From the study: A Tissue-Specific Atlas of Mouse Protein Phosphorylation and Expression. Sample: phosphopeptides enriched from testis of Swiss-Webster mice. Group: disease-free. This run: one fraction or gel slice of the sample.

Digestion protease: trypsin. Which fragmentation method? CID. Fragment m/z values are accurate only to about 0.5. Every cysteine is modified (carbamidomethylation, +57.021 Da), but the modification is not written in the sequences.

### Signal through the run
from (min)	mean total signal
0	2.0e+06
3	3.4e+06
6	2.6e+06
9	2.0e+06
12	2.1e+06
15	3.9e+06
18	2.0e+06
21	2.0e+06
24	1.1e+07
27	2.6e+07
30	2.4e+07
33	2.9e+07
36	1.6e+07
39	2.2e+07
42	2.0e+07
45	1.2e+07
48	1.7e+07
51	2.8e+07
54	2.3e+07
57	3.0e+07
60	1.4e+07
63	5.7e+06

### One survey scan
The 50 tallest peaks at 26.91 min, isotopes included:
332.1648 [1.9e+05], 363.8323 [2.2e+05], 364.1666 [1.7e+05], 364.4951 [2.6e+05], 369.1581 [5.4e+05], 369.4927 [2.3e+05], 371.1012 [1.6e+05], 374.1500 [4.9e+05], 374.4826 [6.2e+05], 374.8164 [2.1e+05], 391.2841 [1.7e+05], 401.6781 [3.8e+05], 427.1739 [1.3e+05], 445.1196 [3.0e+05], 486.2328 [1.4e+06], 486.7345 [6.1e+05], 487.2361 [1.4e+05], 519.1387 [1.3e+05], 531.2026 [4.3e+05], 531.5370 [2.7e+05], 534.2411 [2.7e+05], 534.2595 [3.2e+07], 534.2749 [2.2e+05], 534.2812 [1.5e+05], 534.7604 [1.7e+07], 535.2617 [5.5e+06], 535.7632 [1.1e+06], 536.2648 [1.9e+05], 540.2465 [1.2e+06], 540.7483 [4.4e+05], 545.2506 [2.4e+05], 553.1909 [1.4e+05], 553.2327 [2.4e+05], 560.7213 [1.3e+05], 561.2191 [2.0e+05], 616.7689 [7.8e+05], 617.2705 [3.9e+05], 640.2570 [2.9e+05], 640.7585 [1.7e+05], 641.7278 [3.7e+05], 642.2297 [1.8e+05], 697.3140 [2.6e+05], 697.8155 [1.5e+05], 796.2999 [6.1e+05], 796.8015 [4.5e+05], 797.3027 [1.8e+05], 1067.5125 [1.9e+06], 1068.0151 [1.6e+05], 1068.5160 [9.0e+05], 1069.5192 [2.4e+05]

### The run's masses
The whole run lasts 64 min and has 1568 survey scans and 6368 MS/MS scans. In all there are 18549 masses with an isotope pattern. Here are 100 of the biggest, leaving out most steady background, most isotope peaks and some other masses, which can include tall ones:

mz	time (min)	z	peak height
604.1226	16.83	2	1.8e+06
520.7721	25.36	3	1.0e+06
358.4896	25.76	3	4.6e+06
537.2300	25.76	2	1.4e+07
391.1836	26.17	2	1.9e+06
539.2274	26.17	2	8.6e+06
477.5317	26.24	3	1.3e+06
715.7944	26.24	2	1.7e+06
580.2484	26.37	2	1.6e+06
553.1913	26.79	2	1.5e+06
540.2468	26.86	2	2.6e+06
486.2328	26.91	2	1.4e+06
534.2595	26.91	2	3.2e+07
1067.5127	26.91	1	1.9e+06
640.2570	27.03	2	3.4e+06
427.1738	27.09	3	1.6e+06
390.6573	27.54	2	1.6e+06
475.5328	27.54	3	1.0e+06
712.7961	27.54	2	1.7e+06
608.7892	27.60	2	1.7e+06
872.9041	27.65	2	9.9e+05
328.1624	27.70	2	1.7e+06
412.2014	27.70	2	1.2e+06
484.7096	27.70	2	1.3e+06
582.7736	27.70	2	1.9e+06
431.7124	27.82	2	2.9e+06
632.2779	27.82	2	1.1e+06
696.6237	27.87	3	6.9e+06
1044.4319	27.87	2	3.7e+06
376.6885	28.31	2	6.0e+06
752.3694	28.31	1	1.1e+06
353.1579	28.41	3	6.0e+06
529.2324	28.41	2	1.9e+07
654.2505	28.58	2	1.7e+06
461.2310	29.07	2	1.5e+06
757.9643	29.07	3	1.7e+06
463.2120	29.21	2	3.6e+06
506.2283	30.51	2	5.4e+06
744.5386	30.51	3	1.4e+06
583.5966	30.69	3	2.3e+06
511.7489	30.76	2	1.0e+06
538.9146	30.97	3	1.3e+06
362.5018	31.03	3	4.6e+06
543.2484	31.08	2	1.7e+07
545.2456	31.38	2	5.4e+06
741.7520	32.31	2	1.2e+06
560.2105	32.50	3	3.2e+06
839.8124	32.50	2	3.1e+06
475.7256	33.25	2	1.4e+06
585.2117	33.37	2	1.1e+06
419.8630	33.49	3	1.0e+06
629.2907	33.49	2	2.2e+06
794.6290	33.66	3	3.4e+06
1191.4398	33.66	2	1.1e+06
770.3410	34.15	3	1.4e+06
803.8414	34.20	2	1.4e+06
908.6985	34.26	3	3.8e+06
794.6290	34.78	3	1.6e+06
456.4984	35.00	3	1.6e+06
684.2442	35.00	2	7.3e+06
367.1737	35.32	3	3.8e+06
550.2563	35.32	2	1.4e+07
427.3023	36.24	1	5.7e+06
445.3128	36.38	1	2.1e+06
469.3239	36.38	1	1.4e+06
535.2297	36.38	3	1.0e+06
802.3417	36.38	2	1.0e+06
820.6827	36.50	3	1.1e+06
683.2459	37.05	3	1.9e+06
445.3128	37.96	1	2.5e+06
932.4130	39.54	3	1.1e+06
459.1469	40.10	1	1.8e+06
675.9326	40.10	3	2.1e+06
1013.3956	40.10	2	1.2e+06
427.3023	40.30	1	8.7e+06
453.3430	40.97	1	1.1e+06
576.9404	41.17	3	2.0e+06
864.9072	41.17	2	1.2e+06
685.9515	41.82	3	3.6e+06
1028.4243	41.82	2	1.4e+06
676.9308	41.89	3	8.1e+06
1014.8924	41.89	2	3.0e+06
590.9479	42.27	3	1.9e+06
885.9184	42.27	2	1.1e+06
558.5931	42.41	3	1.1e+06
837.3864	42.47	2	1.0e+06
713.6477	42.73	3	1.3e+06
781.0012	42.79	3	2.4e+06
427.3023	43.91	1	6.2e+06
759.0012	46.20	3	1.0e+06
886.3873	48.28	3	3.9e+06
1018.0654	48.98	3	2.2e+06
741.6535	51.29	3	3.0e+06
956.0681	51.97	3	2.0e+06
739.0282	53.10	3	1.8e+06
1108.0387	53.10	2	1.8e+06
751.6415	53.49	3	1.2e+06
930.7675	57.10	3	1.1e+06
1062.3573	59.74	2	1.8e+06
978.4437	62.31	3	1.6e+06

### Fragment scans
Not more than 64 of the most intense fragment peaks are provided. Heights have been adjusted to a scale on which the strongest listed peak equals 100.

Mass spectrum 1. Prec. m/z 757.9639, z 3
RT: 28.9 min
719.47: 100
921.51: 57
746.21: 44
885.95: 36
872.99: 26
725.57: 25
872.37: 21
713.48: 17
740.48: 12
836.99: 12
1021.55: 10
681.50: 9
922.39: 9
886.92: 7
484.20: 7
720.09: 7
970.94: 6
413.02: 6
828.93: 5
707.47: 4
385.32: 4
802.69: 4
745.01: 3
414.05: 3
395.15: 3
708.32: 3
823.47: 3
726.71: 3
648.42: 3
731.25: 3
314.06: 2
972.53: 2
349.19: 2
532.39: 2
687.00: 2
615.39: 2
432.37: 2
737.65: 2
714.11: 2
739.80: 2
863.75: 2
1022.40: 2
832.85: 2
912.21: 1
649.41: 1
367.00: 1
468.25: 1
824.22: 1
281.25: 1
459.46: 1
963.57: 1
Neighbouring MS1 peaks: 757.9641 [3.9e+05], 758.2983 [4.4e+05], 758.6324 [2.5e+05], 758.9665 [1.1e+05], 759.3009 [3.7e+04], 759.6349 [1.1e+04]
Marked peaks: 432.37 (y8^2), 745.01 (y13^2), 885.95 (y15^2 +S(ph)D), 1021.55 (y18^2 +TVA), 681.50 (y18^3), 836.99 (y15-H3PO4^2), 872.37 (y16-H3PO4^2), 972.53 (y18-H3PO4^2), 314.06 (b3-H2O), 484.20 (b5-H2O), 921.51 (y16^2 or b17-H3PO4^2), 725.57 (parent-H3PO4^3)
Rank 1: ETTVAS(ph)DS(ph)EEEAGKEESSVK
Certainty: uncertain, 60%
Could also be: ETTVAS(ph)DSEEEAGKEES(ph)SVK - outside chance, 10%; ETTVAS(ph)DSEEEAGKEESS(ph)VK - outside chance, 10%
Protein: Protein IWS1 homolog (Iws1, Q8C1D8), if the peptide is right

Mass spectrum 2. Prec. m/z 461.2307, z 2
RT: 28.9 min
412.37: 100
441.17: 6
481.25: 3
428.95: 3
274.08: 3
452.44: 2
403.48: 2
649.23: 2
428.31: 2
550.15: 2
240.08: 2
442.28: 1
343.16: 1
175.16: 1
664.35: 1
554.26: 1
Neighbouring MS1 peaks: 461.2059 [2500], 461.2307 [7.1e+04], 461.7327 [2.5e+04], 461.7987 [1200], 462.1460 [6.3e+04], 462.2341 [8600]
Marked peaks: 175.16 (y1 +R), 274.08 (y2 +V), 441.17 (y3 +S(ph)), 240.08 (b2 +(pyro)-QK), 481.25 (b4 +QI), 343.16 (y3-H3PO4), 649.23 (b6-H3PO4), 412.37 (parent-H3PO4^2), 452.44 (parent-H2O^2), 442.28 (y3 isotope)
Rank 1: (pyro)-QKQIS(ph)VR
Certainty: secure, 99%
Protein: Glycogen phosphorylase, brain form (Pygb, Q8CI94)

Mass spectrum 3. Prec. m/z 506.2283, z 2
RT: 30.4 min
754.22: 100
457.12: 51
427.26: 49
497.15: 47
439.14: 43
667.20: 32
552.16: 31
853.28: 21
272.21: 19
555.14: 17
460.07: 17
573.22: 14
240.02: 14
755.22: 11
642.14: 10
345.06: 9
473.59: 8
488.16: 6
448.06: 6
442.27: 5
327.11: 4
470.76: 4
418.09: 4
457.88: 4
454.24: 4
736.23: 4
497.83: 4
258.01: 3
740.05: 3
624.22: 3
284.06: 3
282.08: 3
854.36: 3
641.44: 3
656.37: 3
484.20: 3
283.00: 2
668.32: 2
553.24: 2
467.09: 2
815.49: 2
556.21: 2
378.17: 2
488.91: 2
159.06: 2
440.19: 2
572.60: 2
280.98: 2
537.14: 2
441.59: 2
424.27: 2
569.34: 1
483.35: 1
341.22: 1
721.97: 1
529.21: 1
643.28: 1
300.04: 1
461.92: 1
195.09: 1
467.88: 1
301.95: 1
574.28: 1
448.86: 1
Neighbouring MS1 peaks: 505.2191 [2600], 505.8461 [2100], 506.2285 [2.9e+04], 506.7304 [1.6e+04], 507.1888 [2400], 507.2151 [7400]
Marked peaks: 272.21 (y2 +PR), 439.14 (y3 +S(ph)), 552.16 (y4 +L), 667.20 (y5 +D), 754.22 (y6 +S), 853.28 (y7 +V), 427.26 (y7^2), 470.76 (y8^2 +S), 258.01 (b3 +ASV), 345.06 (b4 +S), 460.07 (b5 +D), 573.22 (b6 +L), 454.24 (y4-H3PO4), 656.37 (y6-H3PO4), 736.23 (y6-H2O), 240.02 (b3-H2O), 327.11 (b4-H2O), 555.14 (b6-H2O), 642.14 (b7-H3PO4), 457.12 (parent-H3PO4^2), 497.15 (parent-H2O^2), 440.19 (y3 isotope), 553.24 (y4 isotope), 556.21 (b6-H2O isotope), 574.28 (b6 isotope), 643.28 (b7-H3PO4 isotope), 668.32 (y5 isotope), 755.22 (y6 isotope), 854.36 (y7 isotope)
Rank 1: ASVSDLS(ph)PR
Certainty: secure, 99%
Protein: Thyroid hormone receptor-associated protein 3 (Thrap3, Q569Z6)

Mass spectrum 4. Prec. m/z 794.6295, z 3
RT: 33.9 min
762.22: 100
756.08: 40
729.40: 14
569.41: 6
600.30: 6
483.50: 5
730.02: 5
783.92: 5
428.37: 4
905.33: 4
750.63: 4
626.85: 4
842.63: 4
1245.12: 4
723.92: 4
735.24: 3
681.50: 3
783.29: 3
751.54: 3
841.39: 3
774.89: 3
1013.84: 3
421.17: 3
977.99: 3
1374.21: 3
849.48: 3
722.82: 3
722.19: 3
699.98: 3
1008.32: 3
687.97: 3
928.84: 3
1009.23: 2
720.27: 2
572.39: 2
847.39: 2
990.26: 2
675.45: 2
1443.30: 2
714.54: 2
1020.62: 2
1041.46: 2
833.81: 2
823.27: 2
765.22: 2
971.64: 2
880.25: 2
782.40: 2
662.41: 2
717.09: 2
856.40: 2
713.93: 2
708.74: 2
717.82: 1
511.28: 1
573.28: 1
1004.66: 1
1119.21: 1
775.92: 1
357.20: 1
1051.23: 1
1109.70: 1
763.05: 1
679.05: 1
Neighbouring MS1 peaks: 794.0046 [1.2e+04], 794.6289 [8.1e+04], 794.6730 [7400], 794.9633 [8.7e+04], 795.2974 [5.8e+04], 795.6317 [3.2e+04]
Marked peaks: 428.37 (y4), 600.30 (y6 +GD), 841.39 (y9 +PGS), 421.17 (y9^2), 1008.32 (y10 +S(ph)), 569.41 (y11^2 +E), 626.85 (y12^2 +D), 783.92 (y15^2 +KDA), 849.48 (y16^2 +M), 1374.21 (b12), 687.97 (b12^2), 977.99 (b18^2), 774.89 (y15-H2O^2), 722.19 (b13-H3PO4^2), 842.63 (b16-H3PO4^2), 928.84 (b18-H3PO4^2), 762.22 (parent-H3PO4^3)
Rank 1: SGS(ph)EDEMKDADES(ph)PGSGDAPLK
Certainty: uncertain, 60%
Could also be: S(ph)GSEDEMKDADES(ph)PGSGDAPLK - uncertain, 40%
Protein: Calmegin (Clgn, P52194)

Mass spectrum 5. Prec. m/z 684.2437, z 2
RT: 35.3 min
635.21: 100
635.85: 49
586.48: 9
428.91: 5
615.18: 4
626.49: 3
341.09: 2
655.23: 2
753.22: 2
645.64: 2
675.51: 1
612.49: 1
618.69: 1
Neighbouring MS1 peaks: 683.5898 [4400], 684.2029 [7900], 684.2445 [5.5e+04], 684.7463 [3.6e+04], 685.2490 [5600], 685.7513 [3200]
Marked peaks: 615.18 (y4), 753.22 (b5), 655.23 (b5-H3PO4), 635.21 (parent-H3PO4^2)
Rank 1: S(ph)RS(ph)FDYNYR
Certainty: uncertain, 60%
Protein: Serine/arginine-rich splicing factor 10 (Srsf10, Q9R0U0), if the peptide is right

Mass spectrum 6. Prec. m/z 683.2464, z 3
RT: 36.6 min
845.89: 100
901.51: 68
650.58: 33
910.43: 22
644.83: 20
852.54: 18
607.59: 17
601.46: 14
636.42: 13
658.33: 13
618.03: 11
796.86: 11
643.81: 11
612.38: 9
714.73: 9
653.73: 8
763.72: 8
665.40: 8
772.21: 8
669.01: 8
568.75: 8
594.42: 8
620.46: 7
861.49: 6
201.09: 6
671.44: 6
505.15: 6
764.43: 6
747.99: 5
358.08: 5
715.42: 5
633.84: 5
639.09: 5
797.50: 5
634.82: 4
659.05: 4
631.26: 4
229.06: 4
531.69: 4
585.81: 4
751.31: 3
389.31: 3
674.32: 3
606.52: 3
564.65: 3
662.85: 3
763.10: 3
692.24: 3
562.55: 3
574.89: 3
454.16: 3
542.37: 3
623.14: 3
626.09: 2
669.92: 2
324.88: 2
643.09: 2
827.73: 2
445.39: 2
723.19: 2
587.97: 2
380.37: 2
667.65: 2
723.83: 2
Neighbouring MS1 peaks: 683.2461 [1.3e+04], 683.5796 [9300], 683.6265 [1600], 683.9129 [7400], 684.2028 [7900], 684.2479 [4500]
Marked peaks: 772.21 (y11^2), 845.89 (y12^2 +F), 910.43 (y13^2 +E), 607.59 (y13^3), 229.06 (b2 +DL), 358.08 (b3 +E), 505.15 (b4 +F), 665.40 (b5 +C), 636.42 (b9^2), 796.86 (y12-H3PO4^2), 901.51 (y13-H2O^2), 201.09 (a2), 763.72 (y11-NH3^2 or y11-H2O^2), 650.58 (parent-H3PO4^3)
Rank 1: DLEFCS(ph)T(ph)EEEKETDR
Certainty: favoured, 70%
Could also be: DLEFCS(ph)TEEEKET(ph)DR - outside chance, 20%; DLEFCST(ph)EEEKET(ph)DR - outside chance, 5%
Protein: La-related protein 7 (Larp7, Q05CL8)

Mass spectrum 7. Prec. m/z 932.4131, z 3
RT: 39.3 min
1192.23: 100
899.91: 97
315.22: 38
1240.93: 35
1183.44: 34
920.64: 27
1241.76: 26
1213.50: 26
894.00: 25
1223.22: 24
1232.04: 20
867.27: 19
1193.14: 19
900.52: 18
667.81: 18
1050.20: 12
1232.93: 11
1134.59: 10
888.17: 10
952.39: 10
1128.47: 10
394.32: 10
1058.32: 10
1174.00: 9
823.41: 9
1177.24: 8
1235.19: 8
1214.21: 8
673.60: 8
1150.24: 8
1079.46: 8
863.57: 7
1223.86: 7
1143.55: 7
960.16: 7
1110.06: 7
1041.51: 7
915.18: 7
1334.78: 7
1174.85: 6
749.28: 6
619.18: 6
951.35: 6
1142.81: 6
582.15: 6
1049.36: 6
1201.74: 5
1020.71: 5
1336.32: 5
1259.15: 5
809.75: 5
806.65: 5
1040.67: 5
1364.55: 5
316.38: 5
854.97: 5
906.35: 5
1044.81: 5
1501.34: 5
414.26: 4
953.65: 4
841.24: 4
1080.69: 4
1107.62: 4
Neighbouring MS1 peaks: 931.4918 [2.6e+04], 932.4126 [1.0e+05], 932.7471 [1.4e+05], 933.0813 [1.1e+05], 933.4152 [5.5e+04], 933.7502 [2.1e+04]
Marked peaks: 315.22 (y3 +PAK), 414.26 (y4 +V), 749.28 (y7 +S(ph)PA), 1049.36 (y9 +NW), 667.81 (y12^2 +PST), 1201.74 (y21^2), 394.32 (b4), 1079.46 (b10), 823.41 (b15^2), 1058.32 (b19-H3PO4^2), 1142.81 (b21-H3PO4^2), 1232.04 (b22-H2O^2), 1240.93 (b22^2 or b23-H3PO4^2), 899.91 (parent-H3PO4^3)
Rank 1: KPPAPPS(ph)PVQSQS(ph)PSTNWS(ph)PAVPAK
Certainty: favoured, 70%
Could also be: KPPAPPS(ph)PVQS(ph)QSPSTNWS(ph)PAVPAK - outside chance, 20%
Protein: Serine/arginine repetitive matrix protein 1 (Srrm1, Q52KI8)

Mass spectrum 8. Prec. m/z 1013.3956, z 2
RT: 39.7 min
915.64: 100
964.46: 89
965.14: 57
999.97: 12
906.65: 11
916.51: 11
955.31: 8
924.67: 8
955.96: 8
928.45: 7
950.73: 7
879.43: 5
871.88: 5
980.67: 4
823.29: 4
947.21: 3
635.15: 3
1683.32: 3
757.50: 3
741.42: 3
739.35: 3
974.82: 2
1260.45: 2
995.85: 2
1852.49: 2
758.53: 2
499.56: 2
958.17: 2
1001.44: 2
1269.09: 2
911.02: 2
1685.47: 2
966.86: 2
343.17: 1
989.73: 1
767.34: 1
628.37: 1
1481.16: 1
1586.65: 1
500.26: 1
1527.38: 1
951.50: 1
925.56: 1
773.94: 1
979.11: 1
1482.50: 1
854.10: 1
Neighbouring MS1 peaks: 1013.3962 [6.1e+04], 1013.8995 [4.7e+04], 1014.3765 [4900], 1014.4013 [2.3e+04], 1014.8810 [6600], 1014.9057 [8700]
Marked peaks: 343.17 (y3 +PAR), 628.37 (y5 +ER), 757.50 (y6 +E), 871.88 (y13^2), 928.45 (y14^2 +L), 739.35 (y6-H2O), 741.42 (y12-H3PO4^2), 823.29 (y13-H3PO4^2), 879.43 (y14-H3PO4^2), 964.46 (parent-H3PO4^2)
Rank 1: GLLYDS(ph)S(ph)EEDEERPAR
Certainty: uncertain, 50%
Could also be: GLLY(ph)DS(ph)SEEDEERPAR - outside chance, 25%; GLLY(ph)DSS(ph)EEDEERPAR - outside chance, 20%
Protein: DNA replication licensing factor MCM2 (Mcm2, P97310)

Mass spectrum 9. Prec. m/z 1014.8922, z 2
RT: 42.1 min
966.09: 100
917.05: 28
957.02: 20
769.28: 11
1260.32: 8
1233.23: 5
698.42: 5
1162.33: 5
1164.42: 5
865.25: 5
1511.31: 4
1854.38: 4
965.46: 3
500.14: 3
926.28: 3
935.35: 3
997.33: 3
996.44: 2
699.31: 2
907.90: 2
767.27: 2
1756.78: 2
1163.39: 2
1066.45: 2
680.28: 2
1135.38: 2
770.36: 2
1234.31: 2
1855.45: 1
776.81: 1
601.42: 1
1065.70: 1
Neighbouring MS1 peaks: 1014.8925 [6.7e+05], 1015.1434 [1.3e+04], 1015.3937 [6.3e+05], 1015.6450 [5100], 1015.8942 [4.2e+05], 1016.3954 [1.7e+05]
Marked peaks: 500.14 (y4), 601.42 (y5 +T), 698.42 (y6 +P), 865.25 (y7 +S(ph)), 996.44 (y8 +M), 1260.32 (y10 +PS(ph)), 769.28 (b6), 1164.42 (b9 +PS(ph)M), 767.27 (y7-H3PO4), 1162.33 (y10-H3PO4), 935.35 (b8-H3PO4), 1066.45 (b9-H3PO4), 1233.23 (b10-H3PO4), 1511.31 (b12-H2O), 1756.78 (b15-H3PO4), 966.09 (parent-H3PO4^2), 699.31 (y6 isotope), 770.36 (b6 isotope), 1234.31 (b10-H3PO4 isotope)
Rank 1: MSCFSRPS(ph)MS(ph)PTPLDR
Certainty: secure, 98%
Protein: Serine/arginine repetitive matrix protein 2 (Srrm2, Q8BTI8)

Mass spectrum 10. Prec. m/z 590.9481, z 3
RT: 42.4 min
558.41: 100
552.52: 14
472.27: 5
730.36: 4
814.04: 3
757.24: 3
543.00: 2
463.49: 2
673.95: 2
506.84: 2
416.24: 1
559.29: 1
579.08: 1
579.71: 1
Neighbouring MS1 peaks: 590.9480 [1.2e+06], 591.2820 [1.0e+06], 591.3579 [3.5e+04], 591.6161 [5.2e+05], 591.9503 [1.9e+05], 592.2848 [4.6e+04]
Marked peaks: 730.36 (y6), 757.24 (y12^2), 814.04 (y13^2 +L), 543.00 (y13^3), 472.27 (b9-H3PO4^2), 558.41 (parent-H3PO4^3)
Rank 1: GSLS(ph)PRS(ph)PVSNLQLR
Certainty: probable, 85%
Protein: Protein AF-10 (Mllt10, O54826)

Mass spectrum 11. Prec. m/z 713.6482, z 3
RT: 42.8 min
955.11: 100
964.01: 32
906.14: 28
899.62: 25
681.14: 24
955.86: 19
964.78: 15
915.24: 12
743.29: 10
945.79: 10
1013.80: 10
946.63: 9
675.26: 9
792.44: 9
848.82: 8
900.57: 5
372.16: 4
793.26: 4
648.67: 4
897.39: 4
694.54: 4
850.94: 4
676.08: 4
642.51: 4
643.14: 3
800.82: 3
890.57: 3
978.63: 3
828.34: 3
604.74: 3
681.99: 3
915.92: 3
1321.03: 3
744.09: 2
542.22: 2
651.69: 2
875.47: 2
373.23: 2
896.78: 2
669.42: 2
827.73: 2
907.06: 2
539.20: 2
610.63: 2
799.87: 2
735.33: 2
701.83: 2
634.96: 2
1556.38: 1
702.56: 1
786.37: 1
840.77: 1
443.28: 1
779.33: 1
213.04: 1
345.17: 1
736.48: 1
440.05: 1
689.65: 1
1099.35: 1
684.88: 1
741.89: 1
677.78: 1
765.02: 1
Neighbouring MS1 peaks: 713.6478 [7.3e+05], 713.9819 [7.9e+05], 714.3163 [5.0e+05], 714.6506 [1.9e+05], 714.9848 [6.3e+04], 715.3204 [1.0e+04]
Marked peaks: 372.16 (y3 +PKK), 542.22 (y5 +GI), 651.69 (y11^2), 792.44 (y13^2 +NS(ph)), 848.82 (y14^2 +I), 899.62 (y15^2 +T), 964.01 (y16^2 +E), 1013.80 (y17^2 +V), 743.29 (y13-H3PO4^2), 890.57 (y15-H2O^2), 915.24 (y16-H3PO4^2), 955.11 (y16-H2O^2), 875.47 (b15-H2O^2), 681.14 (parent-H3PO4^3)
Rank 1: IVETINS(ph)DS(ph)DSEFGIPKK
Certainty: uncertain, 45%
Could also be: IVETINS(ph)DSDS(ph)EFGIPKK - uncertain, 40%; IVETINSDS(ph)DS(ph)EFGIPKK - outside chance, 15%
Protein: DNA topoisomerase 2-beta (Top2b, Q64511)

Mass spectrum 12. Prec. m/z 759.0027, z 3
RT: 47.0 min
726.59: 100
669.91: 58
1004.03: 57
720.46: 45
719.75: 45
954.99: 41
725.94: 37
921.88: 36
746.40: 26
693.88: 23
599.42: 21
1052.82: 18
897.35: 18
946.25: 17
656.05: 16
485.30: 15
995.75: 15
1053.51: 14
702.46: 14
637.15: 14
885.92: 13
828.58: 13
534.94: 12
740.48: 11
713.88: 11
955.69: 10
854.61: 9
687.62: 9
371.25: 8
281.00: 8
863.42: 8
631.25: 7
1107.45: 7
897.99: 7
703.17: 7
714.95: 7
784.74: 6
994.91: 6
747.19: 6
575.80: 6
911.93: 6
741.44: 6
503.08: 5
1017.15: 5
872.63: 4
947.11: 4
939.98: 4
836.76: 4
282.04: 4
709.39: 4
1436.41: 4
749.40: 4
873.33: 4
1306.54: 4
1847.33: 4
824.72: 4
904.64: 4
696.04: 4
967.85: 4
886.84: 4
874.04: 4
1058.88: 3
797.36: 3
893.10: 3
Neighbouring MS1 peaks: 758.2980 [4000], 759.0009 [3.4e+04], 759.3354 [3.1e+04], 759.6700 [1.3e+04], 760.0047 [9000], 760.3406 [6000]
Marked peaks: 371.25 (y6^2), 485.30 (y8^2 +EV), 534.94 (y9^2 +V), 599.42 (y10^2 +E), 656.05 (y11^2 +I), 720.46 (y12^2 +E), 828.58 (y14^2 +SE), 911.93 (y15^2 +S(ph)), 995.75 (y16^2 +S(ph)), 1052.82 (y17^2 +D), 702.46 (y17^3), 1306.54 (b11), 575.80 (y15-H3PO4^3), 946.25 (y16-H3PO4^2), 1004.03 (y17-H3PO4^2), 709.39 (b12-H2O^2), 726.59 (parent-H3PO4^3)
Rank 1: AVDS(ph)S(ph)SEEIEVEVPVVDRR
Certainty: probable, 85%
Could also be: AVDS(ph)SS(ph)EEIEVEVPVVDRR - outside chance, 15%
Protein: Soluble lamin-associated protein of 75 kDa (Fam169a, Q5XG69)

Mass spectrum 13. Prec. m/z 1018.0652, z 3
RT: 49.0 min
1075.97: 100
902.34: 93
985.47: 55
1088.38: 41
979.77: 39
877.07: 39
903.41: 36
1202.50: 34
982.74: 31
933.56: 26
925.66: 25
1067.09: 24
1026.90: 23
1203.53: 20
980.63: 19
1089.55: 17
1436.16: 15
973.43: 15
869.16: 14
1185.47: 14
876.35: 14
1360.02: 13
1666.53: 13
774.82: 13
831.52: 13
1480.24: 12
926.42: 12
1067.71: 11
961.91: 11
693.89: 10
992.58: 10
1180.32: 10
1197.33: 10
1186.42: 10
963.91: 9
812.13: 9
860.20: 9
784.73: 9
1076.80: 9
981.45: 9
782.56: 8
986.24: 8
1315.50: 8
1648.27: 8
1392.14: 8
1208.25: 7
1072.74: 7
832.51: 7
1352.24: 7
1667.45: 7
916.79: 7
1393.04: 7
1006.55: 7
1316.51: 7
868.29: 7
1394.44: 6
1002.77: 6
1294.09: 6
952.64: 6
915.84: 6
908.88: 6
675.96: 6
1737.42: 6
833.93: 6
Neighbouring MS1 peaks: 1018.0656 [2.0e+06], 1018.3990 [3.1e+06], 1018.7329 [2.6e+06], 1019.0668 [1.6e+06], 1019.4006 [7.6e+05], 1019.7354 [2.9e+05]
Marked peaks: 902.34 (y8), 1088.38 (y10 +GE), 1202.50 (y11 +N), 1315.50 (y12 +L), 693.89 (y13^2 +A), 908.88 (y17^2), 992.58 (y18^2 +S(ph)), 1072.74 (y19^2 +C), 1480.24 (b12), 1666.53 (b14 +GE), 833.93 (b14^2), 1737.42 (b15 +A), 869.16 (b15^2), 925.66 (b16^2 +L), 982.74 (b17^2 +N), 1075.97 (b19^2 +GE), 1185.47 (y11-NH3), 1648.27 (b14-H2O), 784.73 (b14-H3PO4^2), 860.20 (b15-H2O^2), 877.07 (b16-H3PO4^2), 916.79 (b16-H2O^2), 1026.90 (b19-H3PO4^2), 1294.09 (b23-H2O^2), 1208.25 (a10), 1180.32 (b21-NH3^2 or b21-H2O^2), 985.47 (parent-H3PO4^3), 903.41 (y8 isotope), 1089.55 (y10 isotope), 1186.42 (y11-NH3 isotope), 1203.53 (y11 isotope), 1316.51 (y12 isotope), 1667.45 (b14 isotope)
Rank 1: LHGGFDS(ph)DCS(ph)EDGEALNGEPELDLTSK
Certainty: probable, 90%
Protein: GTP-binding protein 1 (Gtpbp1, O08582)

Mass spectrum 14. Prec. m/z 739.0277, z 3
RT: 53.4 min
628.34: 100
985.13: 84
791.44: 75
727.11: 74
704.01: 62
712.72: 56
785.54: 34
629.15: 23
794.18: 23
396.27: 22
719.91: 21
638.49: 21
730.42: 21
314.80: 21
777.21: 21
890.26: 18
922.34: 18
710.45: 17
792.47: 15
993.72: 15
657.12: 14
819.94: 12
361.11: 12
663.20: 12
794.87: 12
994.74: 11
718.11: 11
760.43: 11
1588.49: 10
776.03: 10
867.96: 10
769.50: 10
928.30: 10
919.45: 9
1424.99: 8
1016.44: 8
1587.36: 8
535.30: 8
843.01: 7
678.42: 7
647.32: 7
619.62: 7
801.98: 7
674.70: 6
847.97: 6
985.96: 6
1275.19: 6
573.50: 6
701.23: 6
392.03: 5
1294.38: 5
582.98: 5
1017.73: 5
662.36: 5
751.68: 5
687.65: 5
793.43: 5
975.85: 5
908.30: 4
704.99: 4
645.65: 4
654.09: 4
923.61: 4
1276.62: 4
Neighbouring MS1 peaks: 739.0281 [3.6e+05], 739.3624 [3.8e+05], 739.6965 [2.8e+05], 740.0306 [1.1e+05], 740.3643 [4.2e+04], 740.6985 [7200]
Marked peaks: 361.11 (y3 +ADR), 628.34 (y6 +PGI), 314.80 (y6^2), 791.44 (y7 +Y), 396.27 (y7^2), 922.34 (y8 +M), 619.62 (y12^2), 663.20 (y13^2 +S), 719.91 (y14^2 +L), 769.50 (y15^2 +V), 819.94 (y16^2 +T), 993.72 (y19^2 +YAN), 392.03 (b3 +DLY), 678.42 (b6 +ANT), 777.21 (b7 +V), 890.26 (b8 +L), 647.32 (b13^2), 712.72 (b14^2 +M), 794.18 (b15^2 +Y), 843.01 (b16^2 +P), 928.30 (b18^2 +GI), 867.96 (y17-H2O^2), 985.13 (y19-H2O^2), 1016.44 (b10-H2O), 1276.62 (b13-NH3), 638.49 (b13-H2O^2), 704.01 (b14-H2O^2), 785.54 (b15-H2O^2), 760.43 (y15-H2O^2 or b7-NH3), 629.15 (y6 isotope), 792.47 (y7 isotope)
Rank 1: DLYANTVLSGGTTMYPGIADR
Certainty: uncertain, 60%
Could also be: DLYANTVLSGGTTMYPGLADR - uncertain, 40%
Protein: Actin, cytoplasmic 1 (Actb, P60710) (or a close relative)

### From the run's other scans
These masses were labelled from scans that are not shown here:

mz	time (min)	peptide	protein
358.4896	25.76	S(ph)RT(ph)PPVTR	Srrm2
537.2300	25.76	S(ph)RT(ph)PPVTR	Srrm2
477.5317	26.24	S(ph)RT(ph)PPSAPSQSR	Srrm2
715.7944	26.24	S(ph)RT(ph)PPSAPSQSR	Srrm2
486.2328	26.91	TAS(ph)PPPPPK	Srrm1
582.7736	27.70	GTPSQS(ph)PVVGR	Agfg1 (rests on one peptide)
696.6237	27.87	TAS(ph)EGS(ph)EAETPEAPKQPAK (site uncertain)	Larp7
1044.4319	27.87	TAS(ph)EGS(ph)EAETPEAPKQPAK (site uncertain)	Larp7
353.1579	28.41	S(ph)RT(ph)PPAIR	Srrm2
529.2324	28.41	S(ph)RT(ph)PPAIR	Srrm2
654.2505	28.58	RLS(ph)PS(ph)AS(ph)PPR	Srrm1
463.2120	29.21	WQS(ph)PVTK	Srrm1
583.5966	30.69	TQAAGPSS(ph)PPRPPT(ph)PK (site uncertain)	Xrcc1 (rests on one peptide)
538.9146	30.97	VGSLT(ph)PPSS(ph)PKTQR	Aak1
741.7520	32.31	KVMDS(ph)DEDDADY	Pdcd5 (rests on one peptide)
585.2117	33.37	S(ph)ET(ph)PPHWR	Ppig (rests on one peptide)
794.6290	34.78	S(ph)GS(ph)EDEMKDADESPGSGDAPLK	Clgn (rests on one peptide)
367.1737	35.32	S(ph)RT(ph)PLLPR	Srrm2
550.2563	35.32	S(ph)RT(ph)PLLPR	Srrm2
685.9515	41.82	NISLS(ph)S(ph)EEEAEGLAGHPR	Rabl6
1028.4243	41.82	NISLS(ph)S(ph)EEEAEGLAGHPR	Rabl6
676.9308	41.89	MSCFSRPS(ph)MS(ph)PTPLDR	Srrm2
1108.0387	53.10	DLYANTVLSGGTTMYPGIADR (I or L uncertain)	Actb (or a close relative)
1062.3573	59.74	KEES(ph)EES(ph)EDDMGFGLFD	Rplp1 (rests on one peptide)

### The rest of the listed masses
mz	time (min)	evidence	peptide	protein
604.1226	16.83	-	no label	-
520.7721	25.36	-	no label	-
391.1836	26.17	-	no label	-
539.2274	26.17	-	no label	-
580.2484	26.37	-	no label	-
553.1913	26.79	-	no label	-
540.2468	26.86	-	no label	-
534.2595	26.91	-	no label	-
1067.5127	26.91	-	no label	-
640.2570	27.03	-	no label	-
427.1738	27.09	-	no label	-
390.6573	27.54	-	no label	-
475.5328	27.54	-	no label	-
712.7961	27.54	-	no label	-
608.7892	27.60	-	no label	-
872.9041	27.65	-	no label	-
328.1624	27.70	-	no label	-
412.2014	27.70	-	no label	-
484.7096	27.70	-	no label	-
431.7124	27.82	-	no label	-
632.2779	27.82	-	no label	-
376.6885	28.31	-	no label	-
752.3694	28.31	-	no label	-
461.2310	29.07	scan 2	(pyro)-QKQIS(ph)VR	Pygb
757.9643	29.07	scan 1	ETTVAS(ph)DS(ph)EEEAGKEESSVK (uncertain)	Iws1, if the peptide is right
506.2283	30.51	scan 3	ASVSDLS(ph)PR	Thrap3
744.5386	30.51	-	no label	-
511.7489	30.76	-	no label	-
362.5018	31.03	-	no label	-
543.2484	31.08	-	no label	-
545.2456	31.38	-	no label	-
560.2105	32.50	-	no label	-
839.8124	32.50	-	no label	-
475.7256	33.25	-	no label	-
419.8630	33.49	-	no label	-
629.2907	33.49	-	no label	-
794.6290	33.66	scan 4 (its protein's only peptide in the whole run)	SGS(ph)EDEMKDADES(ph)PGSGDAPLK (site uncertain)	Clgn (rests on one peptide)
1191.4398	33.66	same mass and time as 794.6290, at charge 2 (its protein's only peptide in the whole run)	SGS(ph)EDEMKDADES(ph)PGSGDAPLK (site uncertain)	Clgn (rests on one peptide)
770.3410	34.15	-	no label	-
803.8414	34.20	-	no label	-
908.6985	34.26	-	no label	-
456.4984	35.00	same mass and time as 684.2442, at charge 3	S(ph)RS(ph)FDYNYR (uncertain)	Srsf10, if the peptide is right
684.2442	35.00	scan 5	S(ph)RS(ph)FDYNYR (uncertain)	Srsf10, if the peptide is right
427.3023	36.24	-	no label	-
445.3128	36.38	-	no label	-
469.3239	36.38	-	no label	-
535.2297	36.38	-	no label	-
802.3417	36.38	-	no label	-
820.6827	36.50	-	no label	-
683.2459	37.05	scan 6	DLEFCS(ph)T(ph)EEEKETDR (site uncertain)	Larp7
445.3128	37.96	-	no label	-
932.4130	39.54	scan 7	KPPAPPS(ph)PVQSQS(ph)PSTNWS(ph)PAVPAK (site uncertain)	Srrm1
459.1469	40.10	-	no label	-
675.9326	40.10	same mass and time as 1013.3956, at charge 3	GLLYDS(ph)S(ph)EEDEERPAR (site uncertain)	Mcm2
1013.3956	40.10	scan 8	GLLYDS(ph)S(ph)EEDEERPAR (site uncertain)	Mcm2
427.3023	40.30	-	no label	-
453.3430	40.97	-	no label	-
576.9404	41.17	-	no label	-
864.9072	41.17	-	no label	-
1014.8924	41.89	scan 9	MSCFSRPS(ph)MS(ph)PTPLDR	Srrm2
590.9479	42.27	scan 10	GSLS(ph)PRS(ph)PVSNLQLR	Mllt10
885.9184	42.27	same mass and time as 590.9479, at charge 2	GSLS(ph)PRS(ph)PVSNLQLR	Mllt10
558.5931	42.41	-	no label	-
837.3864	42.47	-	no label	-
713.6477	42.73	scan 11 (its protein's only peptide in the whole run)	IVETINS(ph)DS(ph)DSEFGIPKK (site uncertain)	Top2b (rests on one peptide)
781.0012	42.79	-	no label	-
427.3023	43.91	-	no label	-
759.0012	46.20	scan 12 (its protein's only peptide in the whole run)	AVDS(ph)S(ph)SEEIEVEVPVVDRR (site uncertain)	Fam169a (rests on one peptide)
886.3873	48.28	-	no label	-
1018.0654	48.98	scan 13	LHGGFDS(ph)DCS(ph)EDGEALNGEPELDLTSK	Gtpbp1
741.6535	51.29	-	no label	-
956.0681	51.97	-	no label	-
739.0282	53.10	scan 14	DLYANTVLSGGTTMYPGIADR (I or L uncertain)	Actb (or a close relative)
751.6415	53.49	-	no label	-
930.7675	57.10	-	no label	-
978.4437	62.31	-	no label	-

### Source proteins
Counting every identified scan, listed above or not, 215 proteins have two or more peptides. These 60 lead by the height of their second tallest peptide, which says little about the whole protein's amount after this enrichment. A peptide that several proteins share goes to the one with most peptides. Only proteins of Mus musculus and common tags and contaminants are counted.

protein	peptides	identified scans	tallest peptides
Serine/arginine repetitive matrix protein 2 (Srrm2, Q8BTI8)	32	75	1.4e+07 1.4e+07 8.1e+06
La-related protein 7 (Larp7, Q05CL8)	2	7	6.9e+06 1.9e+06
Serine/arginine repetitive matrix protein 1 (Srrm1, Q52KI8)	11	27	3.6e+06 1.7e+06 1.4e+06
Histone acetyltransferase KAT7 (Kat7, Q5SVQ0)	4	4	8.3e+05 4.6e+05 0
La-related protein 1 (Larp1, Q6ZQ58)	4	9	6.0e+05 4.0e+05 3.4e+04
BUD13 homolog (Bud13, Q8R149)	5	10	8.2e+05 3.9e+05 2.2e+05
Actin, cytoplasmic 1 (Actb, P60710) (or a close relative)	5	19	1.8e+06 3.6e+05 3.3e+05
Calcium-regulated heat stable protein 1 (Carhsp1, Q9CR86)	2	4	9.2e+05 3.4e+05
Large ribosomal subunit protein uL10 (Rplp0, P14869)	3	11	4.0e+05 2.7e+05 7.0e+04
Choline-phosphate cytidylyltransferase A (Pcyt1a, P49586)	6	9	8.7e+05 2.7e+05 1.1e+05
Myosin-11 (Myh11, O08638)	3	4	3.8e+05 2.6e+05 1.2e+05
Cyclin-dependent kinase 1 (Cdk1, P11440)	3	5	4.1e+05 2.4e+05 3.1e+04
Mediator of DNA damage checkpoint protein 1 (Mdc1, Q5PSV9)	5	19	2.6e+05 2.3e+05 5.4e+04
Large ribosomal subunit protein P2 (Rplp2, P99027)	2	7	5.3e+05 2.1e+05
Zinc finger protein 318 (Znf318, Q99PP2)	3	3	2.7e+05 2.1e+05 8.2e+04
T-complex protein 1 subunit alpha (Tcp1, P11983)	3	8	6.9e+05 2.0e+05 1.1e+05
Bcl-2-associated transcription factor 1 (Bclaf1, Q8K019)	3	4	2.4e+05 2.0e+05 8.0e+04
WASH complex subunit 2 (Washc2, Q6PGL7)	3	7	4.2e+05 1.8e+05 0
Retinoblastoma-associated protein (Rb1, P13405)	3	5	3.7e+05 1.8e+05 4.7e+04
UBX domain-containing protein 1 (Ubxn1, Q922Y1)	2	5	7.7e+05 1.8e+05
A-kinase anchor protein 12 (Akap12, Q9WTQ5)	3	4	2.5e+05 1.8e+05 2.0e+04
Catenin delta-1 (Ctnnd1, P30999)	4	7	1.4e+06 1.7e+05 4.6e+04
3-ketoacyl-CoA thiolase, mitochondrial (Acaa2, Q8BWT1)	4	6	3.0e+05 1.7e+05 1.2e+05
Elongation factor 2 (Eef2, P58252)	2	5	3.3e+05 1.7e+05
Forkhead box protein K1 (Foxk1, P42128)	2	2	2.8e+05 1.7e+05
Protein PML (Pml, Q60953)	2	2	3.0e+05 1.7e+05
Serine/threonine-protein kinase PRP4 homolog (Prp4k, Q61136)	3	13	2.0e+06 1.6e+05 5.1e+04
Microtubule-associated protein 1B (Map1b, P14873)	5	9	2.2e+05 1.5e+05 3.1e+04
Hsp90 co-chaperone Cdc37 (Cdc37, Q61081)	2	5	3.5e+05 1.5e+05
NGFI-A-binding protein 2 (Nab2, Q61127)	2	3	1.9e+05 1.5e+05
Apoptotic chromatin condensation inducer in the nucleus (Acin1, Q9JIX8)	6	16	3.0e+05 1.4e+05 1.3e+05
Thyroid hormone receptor-associated protein 3 (Thrap3, Q569Z6)	2	3	5.4e+06 1.3e+05
Microtubule-associated protein 4 (Map4, P27546)	6	7	4.3e+05 1.2e+05 4.7e+04
Splicing factor, arginine/serine-rich 19 (Scaf1, Q5U4C3)	6	9	3.9e+05 1.1e+05 1.1e+05
Transcriptional repressor p66 alpha (Gatad2a, Q8CHY6)	2	9	3.9e+05 1.1e+05
RNA binding motif protein, X-linked-like-1 (Rbmxl1, Q91VM5) (or a close relative)	2	5	1.1e+05 1.0e+05
Small ribosomal subunit protein eS17 (Rps17, P63276)	2	4	1.7e+05 9.2e+04
Msx2-interacting protein (Spen, Q62504)	2	2	1.4e+05 9.1e+04
Synaptonemal complex protein 2 (Sycp2, Q9CUU3)	12	16	3.9e+05 8.8e+04 6.0e+04
Microtubule cross-linking factor 1 (Mtcl1, Q3UHU5)	4	7	1.4e+05 8.5e+04 2.6e+04
GTP-binding protein 1 (Gtpbp1, O08582)	3	13	2.2e+06 8.2e+04 0
Transcription initiation factor TFIID subunit 3 (Taf3, Q5HZG4)	3	3	3.2e+05 8.2e+04 1.8e+04
Cytoplasmic dynein 1 intermediate chain 2 (Dync1i2, O88487)	2	2	8.6e+04 8.0e+04
Pericentriolar material 1 protein (Pcm1, Q9R0L6)	6	14	2.0e+05 7.8e+04 6.2e+04
Protein IWS1 homolog (Iws1, Q8C1D8)	4	12	1.7e+06 7.8e+04 0
T-complex protein 1 subunit beta (Cct2, P80314)	2	3	1.1e+05 7.8e+04
EZH inhibitory protein (Ezhip, B1B0V2)	3	4	2.5e+05 7.0e+04 0
Catenin alpha-1 (Ctnna1, P26231)	2	3	1.3e+05 7.0e+04
Serine/arginine-rich splicing factor 6 (Srsf6, Q3TWW8)	2	2	4.1e+05 6.2e+04
Cytochrome b-c1 complex subunit 1, mitochondrial (Uqcrc1, Q9CZ13)	3	5	2.6e+05 6.1e+04 4.1e+04
Testicular spindle-associated protein SHCBP1L (Shcbp1l, Q3TTP0)	2	3	2.2e+05 6.0e+04
Microfibrillar-associated protein 1A (Mfap1a, C0HKD8)	3	5	1.3e+05 5.9e+04 1.6e+04
DNA replication licensing factor MCM2 (Mcm2, P97310)	4	10	2.1e+06 5.8e+04 2.9e+04
EF-hand calcium-binding domain-containing protein 6 (Efcab6, Q6P1E8)	2	2	6.2e+04 5.8e+04
Nuclear autoantigenic sperm protein (Nasp, Q99MD9)	2	2	7.9e+04 5.7e+04
Histone-lysine N-methyltransferase SETD2 (Setd2, E9Q5F9)	4	5	2.9e+05 5.6e+04 0
RNA polymerase-associated protein LEO1 (Leo1, Q5XJE5)	2	4	6.1e+04 5.6e+04
Rab-like protein 6 (Rabl6, Q5U3K5)	3	7	3.6e+06 5.5e+04 5.5e+04
Cyclin-dependent kinase 12 (Cdk12, Q14AX6)	2	2	1.3e+05 5.5e+04
Partitioning defective 3 homolog B (Pard3b, Q9CSB4)	4	5	7.7e+04 5.2e+04 0